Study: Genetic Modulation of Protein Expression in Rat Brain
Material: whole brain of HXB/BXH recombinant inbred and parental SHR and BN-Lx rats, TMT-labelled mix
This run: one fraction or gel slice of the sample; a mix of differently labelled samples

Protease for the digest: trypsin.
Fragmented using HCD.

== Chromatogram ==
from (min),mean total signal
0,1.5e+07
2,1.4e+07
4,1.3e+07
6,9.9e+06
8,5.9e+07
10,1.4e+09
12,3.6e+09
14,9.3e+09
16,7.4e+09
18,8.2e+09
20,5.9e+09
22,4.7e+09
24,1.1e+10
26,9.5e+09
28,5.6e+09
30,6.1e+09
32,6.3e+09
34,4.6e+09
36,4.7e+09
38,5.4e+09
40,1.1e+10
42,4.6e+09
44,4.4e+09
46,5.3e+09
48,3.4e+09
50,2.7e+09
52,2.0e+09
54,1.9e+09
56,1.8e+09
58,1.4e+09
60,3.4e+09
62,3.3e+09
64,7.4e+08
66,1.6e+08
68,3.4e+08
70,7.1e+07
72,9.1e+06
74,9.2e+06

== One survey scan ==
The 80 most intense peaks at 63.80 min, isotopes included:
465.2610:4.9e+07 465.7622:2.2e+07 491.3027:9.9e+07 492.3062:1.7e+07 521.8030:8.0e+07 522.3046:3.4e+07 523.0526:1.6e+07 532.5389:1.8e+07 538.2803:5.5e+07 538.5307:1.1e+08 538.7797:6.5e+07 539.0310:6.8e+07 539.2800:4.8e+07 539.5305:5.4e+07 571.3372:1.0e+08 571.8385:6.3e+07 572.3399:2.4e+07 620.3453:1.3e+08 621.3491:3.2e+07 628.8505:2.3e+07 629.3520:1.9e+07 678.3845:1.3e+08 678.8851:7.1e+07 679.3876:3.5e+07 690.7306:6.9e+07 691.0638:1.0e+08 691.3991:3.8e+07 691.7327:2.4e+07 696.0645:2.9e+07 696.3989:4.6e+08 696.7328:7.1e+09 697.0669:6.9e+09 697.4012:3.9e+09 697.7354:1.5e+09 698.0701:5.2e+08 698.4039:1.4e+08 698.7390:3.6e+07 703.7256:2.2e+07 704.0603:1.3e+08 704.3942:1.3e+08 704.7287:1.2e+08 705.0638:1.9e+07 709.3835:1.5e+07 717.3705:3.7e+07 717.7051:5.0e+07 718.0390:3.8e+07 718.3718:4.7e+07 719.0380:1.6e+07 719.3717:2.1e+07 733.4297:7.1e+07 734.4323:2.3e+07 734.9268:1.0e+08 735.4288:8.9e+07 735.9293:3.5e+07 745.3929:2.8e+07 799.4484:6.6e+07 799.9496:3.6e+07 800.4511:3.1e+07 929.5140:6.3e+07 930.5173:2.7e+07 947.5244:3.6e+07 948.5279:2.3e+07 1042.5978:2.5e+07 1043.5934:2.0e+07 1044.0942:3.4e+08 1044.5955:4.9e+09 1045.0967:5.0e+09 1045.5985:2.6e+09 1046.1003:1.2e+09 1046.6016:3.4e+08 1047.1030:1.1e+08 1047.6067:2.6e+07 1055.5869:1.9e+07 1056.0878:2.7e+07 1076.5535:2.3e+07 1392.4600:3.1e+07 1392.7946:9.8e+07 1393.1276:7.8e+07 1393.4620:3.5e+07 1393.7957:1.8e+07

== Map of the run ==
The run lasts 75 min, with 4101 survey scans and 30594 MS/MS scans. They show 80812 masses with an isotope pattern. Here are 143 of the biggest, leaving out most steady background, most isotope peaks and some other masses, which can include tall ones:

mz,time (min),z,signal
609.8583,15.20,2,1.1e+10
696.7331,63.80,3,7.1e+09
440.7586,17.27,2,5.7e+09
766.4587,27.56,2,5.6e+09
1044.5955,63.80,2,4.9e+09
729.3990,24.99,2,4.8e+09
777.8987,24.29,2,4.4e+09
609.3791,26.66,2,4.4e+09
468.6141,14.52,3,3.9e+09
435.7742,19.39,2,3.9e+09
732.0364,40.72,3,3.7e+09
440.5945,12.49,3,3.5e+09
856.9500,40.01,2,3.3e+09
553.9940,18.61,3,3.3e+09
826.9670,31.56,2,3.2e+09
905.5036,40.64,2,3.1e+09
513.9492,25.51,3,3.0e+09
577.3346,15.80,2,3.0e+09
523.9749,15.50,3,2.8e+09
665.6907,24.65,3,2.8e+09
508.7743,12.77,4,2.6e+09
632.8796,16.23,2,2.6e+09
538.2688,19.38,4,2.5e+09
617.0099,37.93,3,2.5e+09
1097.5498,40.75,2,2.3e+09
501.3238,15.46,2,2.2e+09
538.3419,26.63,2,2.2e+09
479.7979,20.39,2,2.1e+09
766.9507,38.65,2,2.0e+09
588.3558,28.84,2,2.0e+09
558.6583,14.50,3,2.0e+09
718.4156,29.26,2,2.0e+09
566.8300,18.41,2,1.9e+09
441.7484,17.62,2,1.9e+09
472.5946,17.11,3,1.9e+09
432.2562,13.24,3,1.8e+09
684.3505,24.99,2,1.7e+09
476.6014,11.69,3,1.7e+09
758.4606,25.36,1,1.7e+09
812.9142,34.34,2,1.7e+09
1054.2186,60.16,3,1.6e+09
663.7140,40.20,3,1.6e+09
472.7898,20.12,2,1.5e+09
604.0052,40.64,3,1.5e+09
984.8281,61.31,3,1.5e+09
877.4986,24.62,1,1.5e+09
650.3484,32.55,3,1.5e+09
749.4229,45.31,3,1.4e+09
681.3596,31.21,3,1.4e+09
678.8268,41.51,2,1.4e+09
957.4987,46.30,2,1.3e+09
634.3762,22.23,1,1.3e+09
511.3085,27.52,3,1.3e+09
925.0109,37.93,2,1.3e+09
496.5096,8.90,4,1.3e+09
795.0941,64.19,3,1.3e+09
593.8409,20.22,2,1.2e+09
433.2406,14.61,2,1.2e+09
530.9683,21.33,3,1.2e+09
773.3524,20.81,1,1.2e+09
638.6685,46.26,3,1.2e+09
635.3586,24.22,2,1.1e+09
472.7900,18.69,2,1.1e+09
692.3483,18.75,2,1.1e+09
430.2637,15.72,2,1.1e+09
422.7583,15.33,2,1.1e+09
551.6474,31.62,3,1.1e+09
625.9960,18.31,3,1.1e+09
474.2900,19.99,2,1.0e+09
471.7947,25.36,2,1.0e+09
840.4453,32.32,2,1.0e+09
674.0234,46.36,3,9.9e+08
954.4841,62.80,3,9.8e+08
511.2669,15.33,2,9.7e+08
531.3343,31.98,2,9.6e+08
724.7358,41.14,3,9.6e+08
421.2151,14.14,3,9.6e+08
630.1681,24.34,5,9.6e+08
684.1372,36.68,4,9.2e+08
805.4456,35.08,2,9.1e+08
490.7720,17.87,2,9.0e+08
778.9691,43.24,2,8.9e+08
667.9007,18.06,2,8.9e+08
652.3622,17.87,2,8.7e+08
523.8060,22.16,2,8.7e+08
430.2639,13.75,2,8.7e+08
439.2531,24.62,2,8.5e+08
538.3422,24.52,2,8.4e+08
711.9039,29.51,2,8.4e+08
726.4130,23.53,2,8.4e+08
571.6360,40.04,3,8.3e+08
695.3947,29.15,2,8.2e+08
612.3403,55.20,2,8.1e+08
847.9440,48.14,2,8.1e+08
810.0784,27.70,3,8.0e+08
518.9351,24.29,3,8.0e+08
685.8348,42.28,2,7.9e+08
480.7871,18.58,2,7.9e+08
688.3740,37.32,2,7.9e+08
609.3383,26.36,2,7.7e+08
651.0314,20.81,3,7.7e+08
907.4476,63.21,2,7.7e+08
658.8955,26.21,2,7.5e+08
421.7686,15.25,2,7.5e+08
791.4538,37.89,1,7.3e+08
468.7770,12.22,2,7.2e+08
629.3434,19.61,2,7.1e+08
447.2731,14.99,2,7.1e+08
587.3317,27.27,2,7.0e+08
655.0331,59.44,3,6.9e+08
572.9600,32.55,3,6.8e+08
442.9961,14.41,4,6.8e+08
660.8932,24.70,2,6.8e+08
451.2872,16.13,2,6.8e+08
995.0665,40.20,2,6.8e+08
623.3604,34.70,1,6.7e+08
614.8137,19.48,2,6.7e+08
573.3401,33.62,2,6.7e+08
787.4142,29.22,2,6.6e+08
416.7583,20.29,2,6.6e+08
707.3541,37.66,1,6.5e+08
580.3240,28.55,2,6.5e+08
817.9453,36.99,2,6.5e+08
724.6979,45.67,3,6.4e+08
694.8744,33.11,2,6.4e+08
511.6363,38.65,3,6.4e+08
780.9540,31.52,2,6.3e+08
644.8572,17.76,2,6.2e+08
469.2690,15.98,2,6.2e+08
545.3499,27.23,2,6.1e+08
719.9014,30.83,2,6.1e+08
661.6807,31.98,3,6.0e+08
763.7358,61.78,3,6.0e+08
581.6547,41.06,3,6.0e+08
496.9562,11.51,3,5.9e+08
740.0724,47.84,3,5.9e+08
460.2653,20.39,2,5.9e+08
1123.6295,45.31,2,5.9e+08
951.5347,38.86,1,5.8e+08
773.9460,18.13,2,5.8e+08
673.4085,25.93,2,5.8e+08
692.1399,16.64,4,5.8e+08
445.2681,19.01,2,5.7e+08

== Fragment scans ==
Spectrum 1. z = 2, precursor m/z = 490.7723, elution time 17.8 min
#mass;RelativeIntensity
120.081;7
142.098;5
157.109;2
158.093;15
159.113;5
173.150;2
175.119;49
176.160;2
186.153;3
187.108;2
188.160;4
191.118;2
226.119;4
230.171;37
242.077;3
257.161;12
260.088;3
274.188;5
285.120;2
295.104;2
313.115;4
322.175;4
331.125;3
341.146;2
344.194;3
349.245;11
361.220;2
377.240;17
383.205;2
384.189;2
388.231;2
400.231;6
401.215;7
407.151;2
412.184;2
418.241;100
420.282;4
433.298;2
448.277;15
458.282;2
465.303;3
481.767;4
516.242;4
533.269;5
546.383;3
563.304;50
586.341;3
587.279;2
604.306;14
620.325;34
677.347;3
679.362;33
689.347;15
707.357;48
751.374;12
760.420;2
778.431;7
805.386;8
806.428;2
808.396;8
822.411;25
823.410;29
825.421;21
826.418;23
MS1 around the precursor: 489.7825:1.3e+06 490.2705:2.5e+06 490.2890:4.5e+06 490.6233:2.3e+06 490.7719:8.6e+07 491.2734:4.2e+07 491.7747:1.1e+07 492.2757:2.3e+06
Fragment assignments: 120.081 [Imm-F] | 157.109 [y(1)-H2O+] | 158.093 [y(1)-NH3+] | 159.113 [int SV-CO] | 175.119 [y(1)+] | 187.108 [int SV] | 230.171 [whole tag] | 242.077 [int DGS-H2O] | 257.161 [y(2)-NH3+] | 260.088 [int DGS] | 274.188 [y(2)+] | 331.125 [int ADGS] | 344.194 [y(3)-NH3+] | 349.245 [a(1)+] | 361.220 [y(3)+] | 377.240 [b(1)+] | 400.231 [y(4)-H2O+] | 401.215 [y(4)-NH3+] | 418.241 [y(4)+] | 420.282 [a(2)+] | 448.277 [b(2)+] | 481.767 [parent-H2O++] | 516.242 [y(5)-NH3+] | 533.269 [y(5)+] | 563.304 [b(3)+] | 587.279 [y(6)-NH3+] | 604.306 [y(6)+] | 620.325 [b(4)+] | 679.362 [a(5)+] | 689.347 [b(5)-H2O+] | 707.357 [b(5)+] | 778.431 [a(6)+] | 806.428 [b(6)+]
Proposed peptide: [TMT6plex]-FADGSVR
Confidence: 0.99
Lower-ranked matches: none found
Source protein: Succinate dehydrogenase [ubiquinone] flavoprotein subunit, mitochondrial (Sdha, Q920L2)

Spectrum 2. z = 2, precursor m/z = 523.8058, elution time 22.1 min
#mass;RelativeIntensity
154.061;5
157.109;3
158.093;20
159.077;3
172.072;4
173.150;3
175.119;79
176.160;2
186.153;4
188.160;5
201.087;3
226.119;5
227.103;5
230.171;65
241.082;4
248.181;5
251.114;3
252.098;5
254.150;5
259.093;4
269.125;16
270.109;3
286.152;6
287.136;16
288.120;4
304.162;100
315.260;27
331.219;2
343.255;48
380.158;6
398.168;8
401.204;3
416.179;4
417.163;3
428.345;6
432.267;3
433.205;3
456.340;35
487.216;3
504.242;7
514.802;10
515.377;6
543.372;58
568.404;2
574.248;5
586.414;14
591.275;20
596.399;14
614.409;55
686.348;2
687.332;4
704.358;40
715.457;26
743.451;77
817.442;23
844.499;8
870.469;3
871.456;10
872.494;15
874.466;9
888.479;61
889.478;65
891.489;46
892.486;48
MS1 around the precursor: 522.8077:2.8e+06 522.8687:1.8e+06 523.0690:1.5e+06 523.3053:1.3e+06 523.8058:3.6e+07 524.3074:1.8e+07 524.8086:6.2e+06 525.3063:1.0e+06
Fragment assignments: 157.109 [y(1)-H2O+] | 158.093 [y(1)-NH3+] | 159.077 [int SA] | 175.119 [y(1)+] | 201.087 [int AE] | 230.171 [whole tag] | 241.082 [int EE-H2O] | 259.093 [int EE] | 270.109 [int SAE-H2O] | 286.152 [y(2)-H2O+] | 287.136 [y(2)-NH3+] | 288.120 [int SAE] | 304.162 [y(2)+] | 315.260 [a(1)+] | 343.255 [b(1)+] | 401.204 [int LSAE] | 416.179 [y(3)-NH3+] | 417.163 [int SAEE] | 428.345 [a(2)+] | 433.205 [y(3)+] | 456.340 [b(2)+] | 487.216 [y(4)-NH3+] | 504.242 [y(4)+] | 514.802 [parent-H2O++] | 515.377 [a(3)+] | 543.372 [b(3)+] | 574.248 [y(5)-NH3+] | 586.414 [a(4)+] | 591.275 [y(5)+] | 596.399 [b(4)-H2O+] | 614.409 [b(4)+] | 686.348 [y(6)-H2O+] | 687.332 [y(6)-NH3+] | 704.358 [y(6)+] | 715.457 [a(5)+] | 743.451 [b(5)+] | 844.499 [a(6)+] | 872.494 [b(6)+]
Proposed peptide: [TMT6plex]-LLSAEER
Confidence: 0.98
Lower-ranked matches: none found
Source protein: Septin-5 (Septin5, Q9JJM9)

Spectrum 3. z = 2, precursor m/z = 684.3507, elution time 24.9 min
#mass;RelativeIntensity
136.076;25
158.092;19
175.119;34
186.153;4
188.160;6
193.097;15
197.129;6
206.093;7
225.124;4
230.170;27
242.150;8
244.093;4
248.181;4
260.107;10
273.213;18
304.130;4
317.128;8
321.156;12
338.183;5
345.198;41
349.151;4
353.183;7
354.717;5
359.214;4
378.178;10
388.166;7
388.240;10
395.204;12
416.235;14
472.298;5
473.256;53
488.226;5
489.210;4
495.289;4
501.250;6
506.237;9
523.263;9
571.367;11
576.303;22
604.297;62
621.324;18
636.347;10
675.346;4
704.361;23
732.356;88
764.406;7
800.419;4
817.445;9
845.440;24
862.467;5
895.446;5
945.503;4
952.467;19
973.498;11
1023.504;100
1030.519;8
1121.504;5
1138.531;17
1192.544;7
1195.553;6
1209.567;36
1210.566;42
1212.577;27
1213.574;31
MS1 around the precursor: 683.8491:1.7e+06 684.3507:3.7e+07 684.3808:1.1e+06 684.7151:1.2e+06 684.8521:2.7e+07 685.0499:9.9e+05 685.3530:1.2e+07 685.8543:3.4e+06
Fragment assignments: 136.076 [Imm-Y] | 158.092 [y(1)-NH3+] | 175.119 [y(1)+] | 230.170 [whole tag] | 242.150 [int QL] | 260.107 [int MQ] | 317.128 [int GMQ] | 321.156 [y(2)-NH3+] | 338.183 [y(2)+] | 345.198 [b(1)+] | 349.151 [int QGY] | 378.178 [y(3)-NH3+] | 388.166 [int AGMQ] | 388.240 [a(2)+] | 395.204 [y(3)+] | 416.235 [b(2)+] | 473.256 [b(3)+] | 501.250 [int MQLQ] | 506.237 [y(4)-NH3+] | 523.263 [y(4)+] | 576.303 [a(4)+] | 604.297 [b(4)+] | 636.347 [y(5)+] | 675.346 [parent-H2O++] | 704.361 [a(5)+] | 732.356 [b(5)+] | 764.406 [y(6)+] | 817.445 [a(6)+] | 845.440 [b(6)+] | 895.446 [y(7)+] | 945.503 [a(7)+] | 952.467 [y(8)+] | 973.498 [b(7)+] | 1023.504 [y(9)+] | 1030.519 [b(8)+]
Proposed peptide: [TMT6plex]-DAGMQLQGYR
Confidence: 0.99
Lower-ranked matches: none found
Source protein: Aspartate aminotransferase, mitochondrial (Got2, P00507)

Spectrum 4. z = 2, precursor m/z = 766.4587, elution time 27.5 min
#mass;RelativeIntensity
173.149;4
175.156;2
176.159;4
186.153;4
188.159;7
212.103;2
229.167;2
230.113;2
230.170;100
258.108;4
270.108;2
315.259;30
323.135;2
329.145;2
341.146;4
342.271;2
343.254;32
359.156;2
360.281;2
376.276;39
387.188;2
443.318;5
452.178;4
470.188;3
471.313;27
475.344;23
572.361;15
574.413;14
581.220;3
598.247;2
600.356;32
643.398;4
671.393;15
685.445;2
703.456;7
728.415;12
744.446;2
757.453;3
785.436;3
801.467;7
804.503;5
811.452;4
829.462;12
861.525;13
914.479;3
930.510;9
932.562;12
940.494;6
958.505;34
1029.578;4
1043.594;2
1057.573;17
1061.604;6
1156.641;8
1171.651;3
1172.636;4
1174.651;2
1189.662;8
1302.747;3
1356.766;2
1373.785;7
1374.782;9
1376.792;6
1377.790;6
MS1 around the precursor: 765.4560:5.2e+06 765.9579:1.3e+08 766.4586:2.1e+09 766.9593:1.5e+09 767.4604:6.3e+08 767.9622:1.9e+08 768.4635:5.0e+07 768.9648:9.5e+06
Fragment assignments: 212.103 [int AGT-H2O] | 230.113 [int AGT] | 230.170 [whole tag] | 258.108 [int QE] | 315.259 [a(1)+] | 329.145 [int QEA] | 343.254 [b(1)+] | 359.156 [int EAGT] | 376.276 [y(1)+] | 387.188 [int GTEV] | 443.318 [a(2)+] | 471.313 [b(2)+] | 475.344 [y(2)+] | 572.361 [a(3)+] | 574.413 [y(3)+] | 600.356 [b(3)+] | 643.398 [a(4)+] | 671.393 [b(4)+] | 685.445 [y(4)-H2O+] | 703.456 [y(4)+] | 728.415 [b(5)+] | 757.453 [parent-H2O++] | 801.467 [a(6)+] | 804.503 [y(5)+] | 811.452 [b(6)-H2O+] | 829.462 [b(6)+] | 861.525 [y(6)+] | 930.510 [a(7)+] | 932.562 [y(7)+] | 940.494 [b(7)-H2O+] | 958.505 [b(7)+] | 1029.578 [a(8)+] | 1043.594 [y(8)-H2O+] | 1057.573 [b(8)+] | 1061.604 [y(8)+] | 1156.641 [b(9)+] | 1171.651 [y(9)-H2O+] | 1172.636 [y(9)-NH3+] | 1189.662 [y(9)+]
Proposed peptide: [TMT6plex]-IQEAGTEVVK[TMT6plex]
Confidence: 0.99
Lower-ranked matches: none found
Source protein: Malate dehydrogenase, mitochondrial (Mdh2, P04636)

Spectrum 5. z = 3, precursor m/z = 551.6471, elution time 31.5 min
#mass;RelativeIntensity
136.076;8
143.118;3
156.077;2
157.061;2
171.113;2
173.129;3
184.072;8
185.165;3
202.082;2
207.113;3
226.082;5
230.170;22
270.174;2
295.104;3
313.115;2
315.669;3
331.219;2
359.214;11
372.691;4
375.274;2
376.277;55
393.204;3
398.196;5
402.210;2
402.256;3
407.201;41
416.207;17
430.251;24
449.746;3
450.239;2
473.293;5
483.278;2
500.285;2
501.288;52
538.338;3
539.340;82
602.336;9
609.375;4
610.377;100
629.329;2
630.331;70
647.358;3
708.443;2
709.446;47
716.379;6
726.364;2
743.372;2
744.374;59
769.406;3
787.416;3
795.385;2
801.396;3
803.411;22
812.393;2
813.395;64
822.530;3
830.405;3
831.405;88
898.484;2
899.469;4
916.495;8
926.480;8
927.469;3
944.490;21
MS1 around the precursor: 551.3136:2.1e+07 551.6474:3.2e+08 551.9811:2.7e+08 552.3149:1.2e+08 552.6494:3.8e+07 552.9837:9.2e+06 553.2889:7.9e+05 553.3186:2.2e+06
Fragment assignments: 136.076 [Imm-Y] | 143.118 [int VA-CO] | 171.113 [int VA] | 184.072 [int NS-H2O] | 202.082 [int NS] | 230.170 [whole tag] | 270.174 [y(2)++] | 331.219 [a(1)+] | 359.214 [b(1)+] | 376.277 [y(1)+] | 402.256 [a(2)+] | 430.251 [b(2)+] | 473.293 [a(3)+] | 483.278 [b(3)-H2O+] | 501.288 [b(3)+] | 539.340 [y(2)+] | 602.336 [a(4)+] | 610.377 [y(3)+] | 630.331 [b(4)+] | 709.446 [y(4)+] | 716.379 [a(5)+] | 726.364 [b(5)-H2O+] | 744.374 [b(5)+] | 803.411 [a(6)+] | 813.395 [b(6)-H2O+] | 822.530 [y(5)+] | 831.405 [b(6)+] | 916.495 [a(7)+] | 926.480 [b(7)-H2O+] | 927.469 [b(7)-NH3+] | 944.490 [b(7)+]
Proposed peptide: [TMT6plex]-EAAENSLVAYK[TMT6plex]
Confidence: 0.99
Lower-ranked matches: none found
Source protein: 14-3-3 protein epsilon (Ywhae, P62260)

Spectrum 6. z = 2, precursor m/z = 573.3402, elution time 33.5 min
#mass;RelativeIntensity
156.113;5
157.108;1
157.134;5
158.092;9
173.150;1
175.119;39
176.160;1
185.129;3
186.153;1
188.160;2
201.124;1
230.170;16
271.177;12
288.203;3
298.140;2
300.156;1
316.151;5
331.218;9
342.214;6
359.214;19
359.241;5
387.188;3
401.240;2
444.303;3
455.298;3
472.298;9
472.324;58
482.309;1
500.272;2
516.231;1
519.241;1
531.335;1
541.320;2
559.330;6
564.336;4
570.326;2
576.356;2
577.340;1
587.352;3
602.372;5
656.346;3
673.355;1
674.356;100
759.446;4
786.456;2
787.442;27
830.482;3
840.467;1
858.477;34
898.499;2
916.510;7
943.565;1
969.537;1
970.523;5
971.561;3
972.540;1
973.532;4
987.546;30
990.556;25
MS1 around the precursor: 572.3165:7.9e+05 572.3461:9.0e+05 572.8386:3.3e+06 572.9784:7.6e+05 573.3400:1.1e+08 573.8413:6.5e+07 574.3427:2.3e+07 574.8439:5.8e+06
Fragment assignments: 157.108 [y(1)-H2O+] | 157.134 [int IA-CO] | 158.092 [y(1)-NH3+] | 175.119 [y(1)+] | 185.129 [int IA] | 201.124 [int LS] | 230.170 [whole tag] | 271.177 [y(2)-NH3+] | 288.203 [y(2)+] | 298.140 [int LSD-H2O] | 300.156 [int DIA] | 316.151 [int LSD] | 331.218 [a(1)+] | 342.214 [y(3)-NH3+] | 359.214 [b(1)+] | 359.241 [y(3)+] | 387.188 [int SDIA] | 444.303 [a(2)+] | 455.298 [y(4)-NH3+] | 472.298 [b(2)+] | 472.324 [y(4)+] | 531.335 [a(3)+] | 541.320 [b(3)-H2O+] | 559.330 [b(3)+] | 564.336 [parent-H2O++] | 570.326 [y(5)-NH3+] | 587.352 [y(5)+] | 656.346 [b(4)-H2O+] | 674.356 [b(4)+] | 759.446 [a(5)+] | 787.442 [b(5)+] | 830.482 [a(6)+] | 840.467 [b(6)-H2O+] | 858.477 [b(6)+] | 943.565 [a(7)+] | 971.561 [b(7)+]
Proposed peptide: [TMT6plex]-ELSDIALR
Confidence: 0.99
Lower-ranked matches: none found
Source protein: Fructose-bisphosphate aldolase C (Aldoc, P09117)

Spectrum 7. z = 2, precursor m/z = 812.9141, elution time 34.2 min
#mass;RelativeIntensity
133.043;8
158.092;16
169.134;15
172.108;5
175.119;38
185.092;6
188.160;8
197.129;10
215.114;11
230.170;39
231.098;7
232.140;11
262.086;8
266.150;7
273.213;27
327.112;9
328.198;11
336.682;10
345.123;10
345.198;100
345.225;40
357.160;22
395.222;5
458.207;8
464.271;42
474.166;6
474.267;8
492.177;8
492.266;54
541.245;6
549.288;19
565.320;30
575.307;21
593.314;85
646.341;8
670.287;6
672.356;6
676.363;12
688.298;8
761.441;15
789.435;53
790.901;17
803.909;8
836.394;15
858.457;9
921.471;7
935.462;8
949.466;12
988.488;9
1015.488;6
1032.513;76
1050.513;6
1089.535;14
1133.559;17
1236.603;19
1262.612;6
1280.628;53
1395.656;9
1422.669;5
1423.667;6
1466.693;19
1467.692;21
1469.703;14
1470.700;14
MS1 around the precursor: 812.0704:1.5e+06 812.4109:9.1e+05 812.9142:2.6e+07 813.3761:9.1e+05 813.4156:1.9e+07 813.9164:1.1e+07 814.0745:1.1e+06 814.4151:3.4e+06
Fragment assignments: 133.043 [Imm-C(cam)] | 158.092 [y(1)-NH3+] | 169.134 [int PV-CO] | 175.119 [y(1)+] | 197.129 [int PV] | 215.114 [y(2)-NH3+] | 230.170 [whole tag] | 231.098 [int TE] | 232.140 [y(2)+] | 262.086 [int C[Carbamidomethyl]T] | 328.198 [y(3)-NH3+] | 345.198 [b(1)+] | 345.225 [y(3)+] | 357.160 [int PVC[Carbamidomethyl]] | 458.207 [int TPVC[Carbamidomethyl]] | 464.271 [a(2)+] | 474.267 [y(4)+] | 492.177 [int C[Carbamidomethyl]TTE] | 492.266 [b(2)+] | 565.320 [a(3)+] | 593.314 [b(3)+] | 672.356 [b(4)-H2O+] | 676.363 [y(6)+] | 688.298 [int PVC[Carbamidomethyl]TTE] | 761.441 [a(5)+] | 789.435 [b(5)+] | 803.909 [parent-H2O++] | 836.394 [y(7)+] | 921.471 [a(6)+] | 935.462 [y(8)+] | 949.466 [b(6)+] | 1015.488 [y(9)-NH3+] | 1032.513 [y(9)+] | 1050.513 [b(7)+] | 1133.559 [y(10)+]
Proposed peptide: [TMT6plex]-DFTPVC[Carbamidomethyl]TTELGR
Confidence: 0.99
Lower-ranked matches: none found
Source protein: Peroxiredoxin-6 (Prdx6, O35244)

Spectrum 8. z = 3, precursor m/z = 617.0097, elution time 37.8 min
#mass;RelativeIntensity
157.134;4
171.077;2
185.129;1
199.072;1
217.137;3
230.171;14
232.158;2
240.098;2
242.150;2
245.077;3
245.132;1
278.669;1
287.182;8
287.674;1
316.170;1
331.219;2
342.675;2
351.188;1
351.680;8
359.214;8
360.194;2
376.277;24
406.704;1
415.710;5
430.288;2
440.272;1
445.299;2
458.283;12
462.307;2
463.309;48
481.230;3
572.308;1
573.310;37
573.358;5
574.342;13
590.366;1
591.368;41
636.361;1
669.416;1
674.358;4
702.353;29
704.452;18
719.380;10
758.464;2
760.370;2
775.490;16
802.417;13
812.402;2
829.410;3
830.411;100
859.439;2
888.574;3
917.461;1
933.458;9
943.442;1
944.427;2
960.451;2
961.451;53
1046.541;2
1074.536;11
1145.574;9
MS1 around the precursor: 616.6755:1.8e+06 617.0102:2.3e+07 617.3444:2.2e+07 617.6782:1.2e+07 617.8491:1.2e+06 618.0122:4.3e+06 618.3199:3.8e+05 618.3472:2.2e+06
Fragment assignments: 157.134 [int LA-CO] | 185.129 [int LA] | 217.137 [int ML-CO] | 230.171 [whole tag] | 232.158 [y(2)++] | 242.150 [int IQ] | 245.077 [int DE] | 245.132 [int ML] | 287.182 [y(3)-H2O++] | 287.674 [y(3)-NH3++] | 316.170 [int MLA] | 331.219 [a(1)+] | 359.214 [b(1)+] | 376.277 [y(1)+] | 430.288 [a(2)+] | 440.272 [b(2)-H2O+] | 445.299 [y(2)-H2O+] | 458.283 [b(2)+] | 463.309 [y(2)+] | 573.310 [b(3)+] | 573.358 [y(3)-H2O+] | 574.342 [y(8)++] | 591.368 [y(3)+] | 674.358 [a(4)+] | 702.353 [b(4)+] | 704.452 [y(4)+] | 758.464 [y(5)-NH3+] | 775.490 [y(5)+] | 802.417 [a(5)+] | 812.402 [b(5)-H2O+] | 830.411 [b(5)+] | 888.574 [y(6)+] | 933.458 [a(6)+] | 943.442 [b(6)-H2O+] | 944.427 [b(6)-NH3+] | 961.451 [b(6)+] | 1046.541 [a(7)+] | 1074.536 [b(7)+] | 1145.574 [b(8)+]
Proposed peptide: [TMT6plex]-EVDEQMLAIQSK[TMT6plex]
Confidence: 0.99
Lower-ranked matches: none found
Source protein: Tubulin beta-3 chain (Tubb3, Q4QRB4)

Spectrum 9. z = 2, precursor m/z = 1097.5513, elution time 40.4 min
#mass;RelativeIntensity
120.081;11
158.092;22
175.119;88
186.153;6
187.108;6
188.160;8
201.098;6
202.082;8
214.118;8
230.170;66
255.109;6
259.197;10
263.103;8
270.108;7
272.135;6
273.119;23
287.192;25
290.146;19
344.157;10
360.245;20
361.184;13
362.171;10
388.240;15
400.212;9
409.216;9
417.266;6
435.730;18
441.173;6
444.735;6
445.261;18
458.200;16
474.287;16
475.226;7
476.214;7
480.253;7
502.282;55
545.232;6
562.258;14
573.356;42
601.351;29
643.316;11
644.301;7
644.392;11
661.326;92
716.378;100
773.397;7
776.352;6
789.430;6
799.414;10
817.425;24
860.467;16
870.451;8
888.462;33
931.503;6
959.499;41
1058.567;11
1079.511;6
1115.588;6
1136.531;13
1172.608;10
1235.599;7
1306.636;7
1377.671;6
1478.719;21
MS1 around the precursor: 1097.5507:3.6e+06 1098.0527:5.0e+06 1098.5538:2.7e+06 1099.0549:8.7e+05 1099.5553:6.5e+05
Fragment assignments: 120.081 [Imm-F] | 158.092 [y(1)-NH3+] | 175.119 [y(1)+] | 187.108 [int VS] | 202.082 [int SN] | 214.118 [int GGV] | 230.170 [whole tag] | 259.197 [a(1)+] | 263.103 [int FD] | 272.135 [y(2)-H2O+] | 273.119 [y(2)-NH3+] | 287.192 [b(1)+] | 290.146 [y(2)+] | 344.157 [y(3)-NH3+] | 360.245 [a(2)+] | 361.184 [y(3)+] | 362.171 [int VFD] | 388.240 [b(2)+] | 417.266 [a(3)+] | 445.261 [b(3)+] | 458.200 [y(4)-NH3+] | 474.287 [a(4)+] | 475.226 [y(4)+] | 502.282 [b(4)+] | 545.232 [y(5)-NH3+] | 562.258 [y(5)+] | 573.356 [a(5)+] | 601.351 [b(5)+] | 643.316 [y(6)-H2O+] | 644.301 [y(6)-NH3+] | 661.326 [y(6)+] | 716.378 [b(6)+] | 776.352 [y(7)+] | 789.430 [a(7)+] | 799.414 [b(7)-H2O+] | 817.425 [b(7)+] | 860.467 [a(8)+] | 870.451 [b(8)-H2O+] | 888.462 [b(8)+] | 931.503 [a(9)+] | 959.499 [b(9)+] | 1058.567 [b(10)+] | 1079.511 [y(10)+] | 1115.588 [b(11)+] | 1136.531 [y(11)+] | 1172.608 [b(12)+] | 1235.599 [y(12)+] | 1306.636 [y(13)+] | 1377.671 [y(14)+] | 1478.719 [y(15)+]
Proposed peptide: [TMT6plex]-GTGGVDTAAVGGVFDVSNADR
Confidence: 0.99
Lower-ranked matches: none found
Source protein: Creatine kinase B-type (Ckb, P07335)

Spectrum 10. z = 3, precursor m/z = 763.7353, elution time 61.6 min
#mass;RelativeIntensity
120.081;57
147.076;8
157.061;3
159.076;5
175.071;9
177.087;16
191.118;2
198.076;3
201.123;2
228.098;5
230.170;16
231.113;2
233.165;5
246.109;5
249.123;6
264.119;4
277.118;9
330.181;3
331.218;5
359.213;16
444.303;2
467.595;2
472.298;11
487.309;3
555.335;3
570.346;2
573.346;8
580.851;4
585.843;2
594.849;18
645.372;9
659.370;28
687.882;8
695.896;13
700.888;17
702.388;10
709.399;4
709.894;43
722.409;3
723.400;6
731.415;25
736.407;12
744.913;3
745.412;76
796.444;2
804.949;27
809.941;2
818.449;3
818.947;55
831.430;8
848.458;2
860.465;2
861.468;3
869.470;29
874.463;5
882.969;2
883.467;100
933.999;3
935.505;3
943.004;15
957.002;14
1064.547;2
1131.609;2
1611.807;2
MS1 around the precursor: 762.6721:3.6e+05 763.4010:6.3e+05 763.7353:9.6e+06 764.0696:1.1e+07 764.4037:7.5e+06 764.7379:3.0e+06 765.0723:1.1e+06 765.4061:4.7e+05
Fragment assignments: 120.081 [Imm-F] | 147.076 [int SS-CO] | 157.061 [int SS-H2O] | 159.076 [y(2)-H2O+] | 175.071 [int SS] | 177.087 [y(2)+] | 201.123 [int LS] | 230.170 [whole tag] | 246.109 [y(3)-H2O+] | 249.123 [int FE-CO] | 264.119 [y(3)+] | 277.118 [int FE] | 331.218 [a(1)+] | 359.213 [b(1)+] | 444.303 [a(2)+] | 472.298 [b(2)+] | 487.309 [int EK[TMT6plex]] | 555.335 [b(3)-H2O+] | 573.346 [b(3)+] | 585.843 [b(6)-H2O++] | 594.849 [b(6)++] | 659.370 [b(7)++] | 700.888 [b(8)-H2O++] | 702.388 [b(4)+] | 709.894 [b(8)++] | 736.407 [b(9)-H2O++] | 745.412 [b(9)++] | 809.941 [b(10)-H2O++] | 818.947 [b(10)++] | 831.430 [b(5)+] | 874.463 [b(11)-H2O++] | 883.467 [b(11)++] | 957.002 [b(12)++]
Proposed peptide: [TMT6plex]-ELTEEK[TMT6plex]ETAFEFLSSA
Confidence: 0.99
Lower-ranked matches: none found
Source protein: Malate dehydrogenase, cytoplasmic (Mdh1, O88989)

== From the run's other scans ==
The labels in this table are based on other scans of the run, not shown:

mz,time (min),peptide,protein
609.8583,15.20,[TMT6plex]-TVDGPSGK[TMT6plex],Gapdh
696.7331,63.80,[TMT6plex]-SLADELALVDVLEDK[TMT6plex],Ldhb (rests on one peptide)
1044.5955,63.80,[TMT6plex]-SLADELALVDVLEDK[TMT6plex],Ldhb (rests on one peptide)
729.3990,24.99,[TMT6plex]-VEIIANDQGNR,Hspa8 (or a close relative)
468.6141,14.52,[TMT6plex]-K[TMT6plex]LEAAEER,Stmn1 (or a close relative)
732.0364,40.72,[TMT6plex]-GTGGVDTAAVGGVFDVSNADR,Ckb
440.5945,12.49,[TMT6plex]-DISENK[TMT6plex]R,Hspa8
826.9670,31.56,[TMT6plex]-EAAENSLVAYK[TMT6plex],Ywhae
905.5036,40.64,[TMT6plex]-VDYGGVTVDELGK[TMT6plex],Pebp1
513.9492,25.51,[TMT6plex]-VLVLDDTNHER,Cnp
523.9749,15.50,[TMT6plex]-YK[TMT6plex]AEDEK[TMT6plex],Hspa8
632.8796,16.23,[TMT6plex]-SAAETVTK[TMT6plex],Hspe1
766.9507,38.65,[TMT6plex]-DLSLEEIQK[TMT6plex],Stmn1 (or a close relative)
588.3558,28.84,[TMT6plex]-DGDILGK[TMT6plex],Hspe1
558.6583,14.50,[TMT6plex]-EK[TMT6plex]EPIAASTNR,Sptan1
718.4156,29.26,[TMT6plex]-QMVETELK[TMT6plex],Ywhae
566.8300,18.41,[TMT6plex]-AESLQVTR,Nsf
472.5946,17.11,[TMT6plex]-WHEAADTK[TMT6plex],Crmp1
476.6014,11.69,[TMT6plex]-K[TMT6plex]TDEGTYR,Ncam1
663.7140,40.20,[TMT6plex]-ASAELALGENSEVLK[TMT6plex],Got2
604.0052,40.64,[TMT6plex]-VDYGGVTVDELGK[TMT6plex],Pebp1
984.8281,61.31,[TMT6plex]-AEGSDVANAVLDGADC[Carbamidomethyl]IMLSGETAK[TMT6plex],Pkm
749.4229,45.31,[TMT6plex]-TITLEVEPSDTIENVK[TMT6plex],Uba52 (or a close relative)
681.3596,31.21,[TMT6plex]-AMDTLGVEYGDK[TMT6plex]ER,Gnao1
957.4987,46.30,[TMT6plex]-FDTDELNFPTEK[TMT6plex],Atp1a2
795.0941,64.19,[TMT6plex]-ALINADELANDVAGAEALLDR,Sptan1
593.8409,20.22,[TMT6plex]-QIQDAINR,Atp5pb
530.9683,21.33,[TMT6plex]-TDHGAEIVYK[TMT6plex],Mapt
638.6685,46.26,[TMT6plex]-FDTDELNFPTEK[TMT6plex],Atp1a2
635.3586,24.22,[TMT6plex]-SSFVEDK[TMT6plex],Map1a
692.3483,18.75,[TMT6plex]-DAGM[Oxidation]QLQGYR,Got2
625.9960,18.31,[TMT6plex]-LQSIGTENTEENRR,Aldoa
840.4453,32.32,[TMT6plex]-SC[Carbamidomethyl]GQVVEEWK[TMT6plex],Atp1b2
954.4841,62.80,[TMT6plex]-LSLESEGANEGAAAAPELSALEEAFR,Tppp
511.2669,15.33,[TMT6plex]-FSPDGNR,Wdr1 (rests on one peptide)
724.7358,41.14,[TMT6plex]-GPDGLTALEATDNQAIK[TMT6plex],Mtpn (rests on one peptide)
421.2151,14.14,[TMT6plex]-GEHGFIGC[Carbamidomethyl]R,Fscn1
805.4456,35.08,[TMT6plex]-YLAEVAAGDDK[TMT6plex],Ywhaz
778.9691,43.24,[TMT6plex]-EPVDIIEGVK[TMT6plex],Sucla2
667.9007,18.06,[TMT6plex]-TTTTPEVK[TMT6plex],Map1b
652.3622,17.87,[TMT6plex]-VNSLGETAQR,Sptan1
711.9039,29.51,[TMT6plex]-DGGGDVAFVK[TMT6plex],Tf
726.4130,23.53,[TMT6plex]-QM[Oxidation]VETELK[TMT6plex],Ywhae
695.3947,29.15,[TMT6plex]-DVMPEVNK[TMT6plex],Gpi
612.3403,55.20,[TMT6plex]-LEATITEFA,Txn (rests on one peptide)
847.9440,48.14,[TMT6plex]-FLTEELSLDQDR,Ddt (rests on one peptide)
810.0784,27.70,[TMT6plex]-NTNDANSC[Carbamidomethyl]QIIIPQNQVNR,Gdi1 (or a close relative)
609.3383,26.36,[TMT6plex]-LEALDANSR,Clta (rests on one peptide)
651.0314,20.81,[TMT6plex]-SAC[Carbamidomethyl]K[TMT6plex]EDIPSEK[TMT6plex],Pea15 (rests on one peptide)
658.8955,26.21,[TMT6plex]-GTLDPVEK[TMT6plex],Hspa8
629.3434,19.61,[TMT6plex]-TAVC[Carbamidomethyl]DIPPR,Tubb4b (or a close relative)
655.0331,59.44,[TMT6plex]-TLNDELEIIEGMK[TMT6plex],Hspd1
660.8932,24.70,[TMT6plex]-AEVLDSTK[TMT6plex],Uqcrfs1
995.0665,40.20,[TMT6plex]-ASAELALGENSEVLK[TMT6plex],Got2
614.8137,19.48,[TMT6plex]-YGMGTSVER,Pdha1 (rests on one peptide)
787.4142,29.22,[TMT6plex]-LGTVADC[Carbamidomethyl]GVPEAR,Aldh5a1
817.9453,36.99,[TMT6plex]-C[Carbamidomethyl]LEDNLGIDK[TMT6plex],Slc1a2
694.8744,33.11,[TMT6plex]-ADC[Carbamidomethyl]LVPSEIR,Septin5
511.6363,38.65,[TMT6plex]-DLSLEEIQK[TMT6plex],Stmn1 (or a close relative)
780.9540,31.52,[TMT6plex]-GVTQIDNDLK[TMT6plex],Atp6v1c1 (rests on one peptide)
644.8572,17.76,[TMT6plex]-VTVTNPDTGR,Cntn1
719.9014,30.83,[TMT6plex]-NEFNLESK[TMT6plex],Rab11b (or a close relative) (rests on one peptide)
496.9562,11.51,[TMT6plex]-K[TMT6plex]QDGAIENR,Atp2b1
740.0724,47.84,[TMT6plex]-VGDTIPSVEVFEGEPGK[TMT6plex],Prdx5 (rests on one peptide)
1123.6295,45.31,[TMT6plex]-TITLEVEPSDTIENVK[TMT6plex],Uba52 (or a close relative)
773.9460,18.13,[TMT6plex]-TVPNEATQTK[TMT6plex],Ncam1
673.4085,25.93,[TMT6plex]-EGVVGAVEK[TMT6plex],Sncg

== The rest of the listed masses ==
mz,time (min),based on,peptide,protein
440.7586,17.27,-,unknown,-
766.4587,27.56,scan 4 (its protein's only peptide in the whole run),[TMT6plex]-IQEAGTEVVK[TMT6plex],Mdh2 (rests on one peptide)
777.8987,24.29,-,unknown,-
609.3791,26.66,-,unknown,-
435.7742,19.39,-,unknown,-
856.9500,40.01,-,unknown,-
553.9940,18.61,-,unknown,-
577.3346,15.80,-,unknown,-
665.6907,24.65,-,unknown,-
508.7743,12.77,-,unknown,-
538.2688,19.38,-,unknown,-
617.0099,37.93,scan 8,[TMT6plex]-EVDEQMLAIQSK[TMT6plex],Tubb3
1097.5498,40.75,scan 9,[TMT6plex]-GTGGVDTAAVGGVFDVSNADR,Ckb
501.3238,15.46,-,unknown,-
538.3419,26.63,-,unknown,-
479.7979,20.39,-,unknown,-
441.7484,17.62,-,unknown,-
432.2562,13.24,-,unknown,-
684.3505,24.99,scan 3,[TMT6plex]-DAGMQLQGYR,Got2
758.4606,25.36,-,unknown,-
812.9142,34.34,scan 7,[TMT6plex]-DFTPVC[Carbamidomethyl]TTELGR,Prdx6
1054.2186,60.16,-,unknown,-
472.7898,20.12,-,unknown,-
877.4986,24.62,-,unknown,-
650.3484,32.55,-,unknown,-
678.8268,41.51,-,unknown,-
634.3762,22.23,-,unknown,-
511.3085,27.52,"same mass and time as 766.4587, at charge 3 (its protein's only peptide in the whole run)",[TMT6plex]-IQEAGTEVVK[TMT6plex],Mdh2 (rests on one peptide)
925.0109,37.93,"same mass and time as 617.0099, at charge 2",[TMT6plex]-EVDEQMLAIQSK[TMT6plex],Tubb3
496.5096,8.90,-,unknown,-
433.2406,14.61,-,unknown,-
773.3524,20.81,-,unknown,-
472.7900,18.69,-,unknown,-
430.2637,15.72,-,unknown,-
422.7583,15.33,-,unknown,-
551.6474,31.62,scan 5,[TMT6plex]-EAAENSLVAYK[TMT6plex],Ywhae
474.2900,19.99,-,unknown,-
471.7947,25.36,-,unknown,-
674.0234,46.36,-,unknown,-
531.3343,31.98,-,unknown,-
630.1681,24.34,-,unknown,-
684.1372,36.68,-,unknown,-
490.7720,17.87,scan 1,[TMT6plex]-FADGSVR,Sdha
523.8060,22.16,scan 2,[TMT6plex]-LLSAEER,Septin5
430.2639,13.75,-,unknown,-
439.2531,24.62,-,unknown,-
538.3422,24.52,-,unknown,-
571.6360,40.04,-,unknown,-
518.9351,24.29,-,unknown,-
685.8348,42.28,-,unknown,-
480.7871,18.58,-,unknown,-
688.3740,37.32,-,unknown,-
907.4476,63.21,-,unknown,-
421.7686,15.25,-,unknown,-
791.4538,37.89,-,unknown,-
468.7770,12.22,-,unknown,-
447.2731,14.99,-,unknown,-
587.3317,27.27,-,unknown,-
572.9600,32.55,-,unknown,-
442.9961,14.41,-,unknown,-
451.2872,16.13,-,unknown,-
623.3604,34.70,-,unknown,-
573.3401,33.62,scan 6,[TMT6plex]-ELSDIALR,Aldoc
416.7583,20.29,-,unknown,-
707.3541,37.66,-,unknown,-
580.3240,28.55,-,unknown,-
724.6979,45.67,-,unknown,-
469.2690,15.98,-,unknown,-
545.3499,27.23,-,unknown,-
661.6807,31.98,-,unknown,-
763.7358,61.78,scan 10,[TMT6plex]-ELTEEK[TMT6plex]ETAFEFLSSA,Mdh1
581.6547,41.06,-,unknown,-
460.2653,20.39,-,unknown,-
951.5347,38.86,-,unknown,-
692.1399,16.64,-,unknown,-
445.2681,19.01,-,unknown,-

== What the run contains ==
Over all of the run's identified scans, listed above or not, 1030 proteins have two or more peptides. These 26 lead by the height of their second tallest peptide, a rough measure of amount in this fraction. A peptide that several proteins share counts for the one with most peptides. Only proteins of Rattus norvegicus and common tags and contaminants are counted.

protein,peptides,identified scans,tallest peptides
"Heat shock cognate 71 kDa protein (Hspa8, P63018)",12,23,4.8e+09 3.5e+09 3.0e+09
"14-3-3 protein epsilon (Ywhae, P62260)",9,44,3.2e+09 2.0e+09 5.6e+08
"Stathmin (Stmn1, P13668)",5,11,3.9e+09 2.0e+09 4.3e+08
"10 kDa heat shock protein, mitochondrial (Hspe1, P26772)",2,7,2.6e+09 2.0e+09
"Aspartate aminotransferase, mitochondrial (Got2, P00507)",4,35,1.7e+09 1.6e+09 3.2e+08
"Spectrin alpha chain, non-erythrocytic 1 (Sptan1, P16086)",20,37,2.0e+09 1.3e+09 8.7e+08
"Heat shock protein HSP 90-alpha (Hsp90aa1, P82995)",7,12,4.0e+09 8.5e+08 2.0e+08
"Septin-5 (Septin5, Q9JJM9)",5,8,8.7e+08 6.4e+08 2.6e+08
"Microtubule-associated protein 1B (Map1b, P15205)",14,22,8.9e+08 6.0e+08 5.1e+08
"Neural cell adhesion molecule 1 (Ncam1, P13596)",6,9,1.7e+09 5.8e+08 4.2e+07
"Contactin-1 (Cntn1, Q63198)",5,7,6.2e+08 5.2e+08 1.6e+07
"Phosphatidylethanolamine-binding protein 1 (Pebp1, P31044)",2,8,3.1e+09 4.4e+08
"Clathrin heavy chain 1 (Cltc, P11442)",8,15,4.5e+08 4.3e+08 1.3e+07
"Microtubule-associated protein 1A (Map1a, P34926)",13,27,1.1e+09 3.8e+08 2.9e+08
"T-complex protein 1 subunit theta (Cct8, D4ACB8)",5,6,4.9e+08 3.7e+08 2.2e+08
"Microtubule-associated protein tau (Mapt, P19332)",4,12,1.2e+09 3.5e+08 6.7e+06
"Guanine nucleotide-binding protein G(o) subunit alpha (Gnao1, P59215)",7,27,1.4e+09 3.4e+08 3.4e+07
"AP-2 complex subunit mu (Ap2m1, P84092)",4,4,4.7e+08 3.3e+08 1.0e+06
"Fructose-bisphosphate aldolase A (Aldoa, P05065)",3,4,1.1e+09 3.1e+08 2.9e+06
"ATP synthase F(1) complex subunit alpha, mitochondrial (Atp5f1a, P15999)",8,13,5.2e+09 3.0e+08 2.3e+08
"Plasma membrane calcium-transporting ATPase 4 (Atp2b4, Q64542)",3,8,4.6e+08 2.9e+08 2.2e+08
"Albumin (Alb, P02770)",6,19,3.6e+08 2.8e+08 4.2e+07
"Heat shock protein 105 kDa (Hsph1, Q66HA8)",5,5,3.0e+08 2.8e+08 6.7e+07
"Fructose-bisphosphate aldolase C (Aldoc, P09117)",8,8,6.7e+08 2.7e+08 1.6e+07
"Tubulin beta-4B chain (Tubb4b, Q6P9T8)",7,36,7.1e+08 2.6e+08 3.0e+07
"Vesicle-fusing ATPase (Nsf, Q9QUL6)",5,6,1.9e+09 2.6e+08 2.0e+08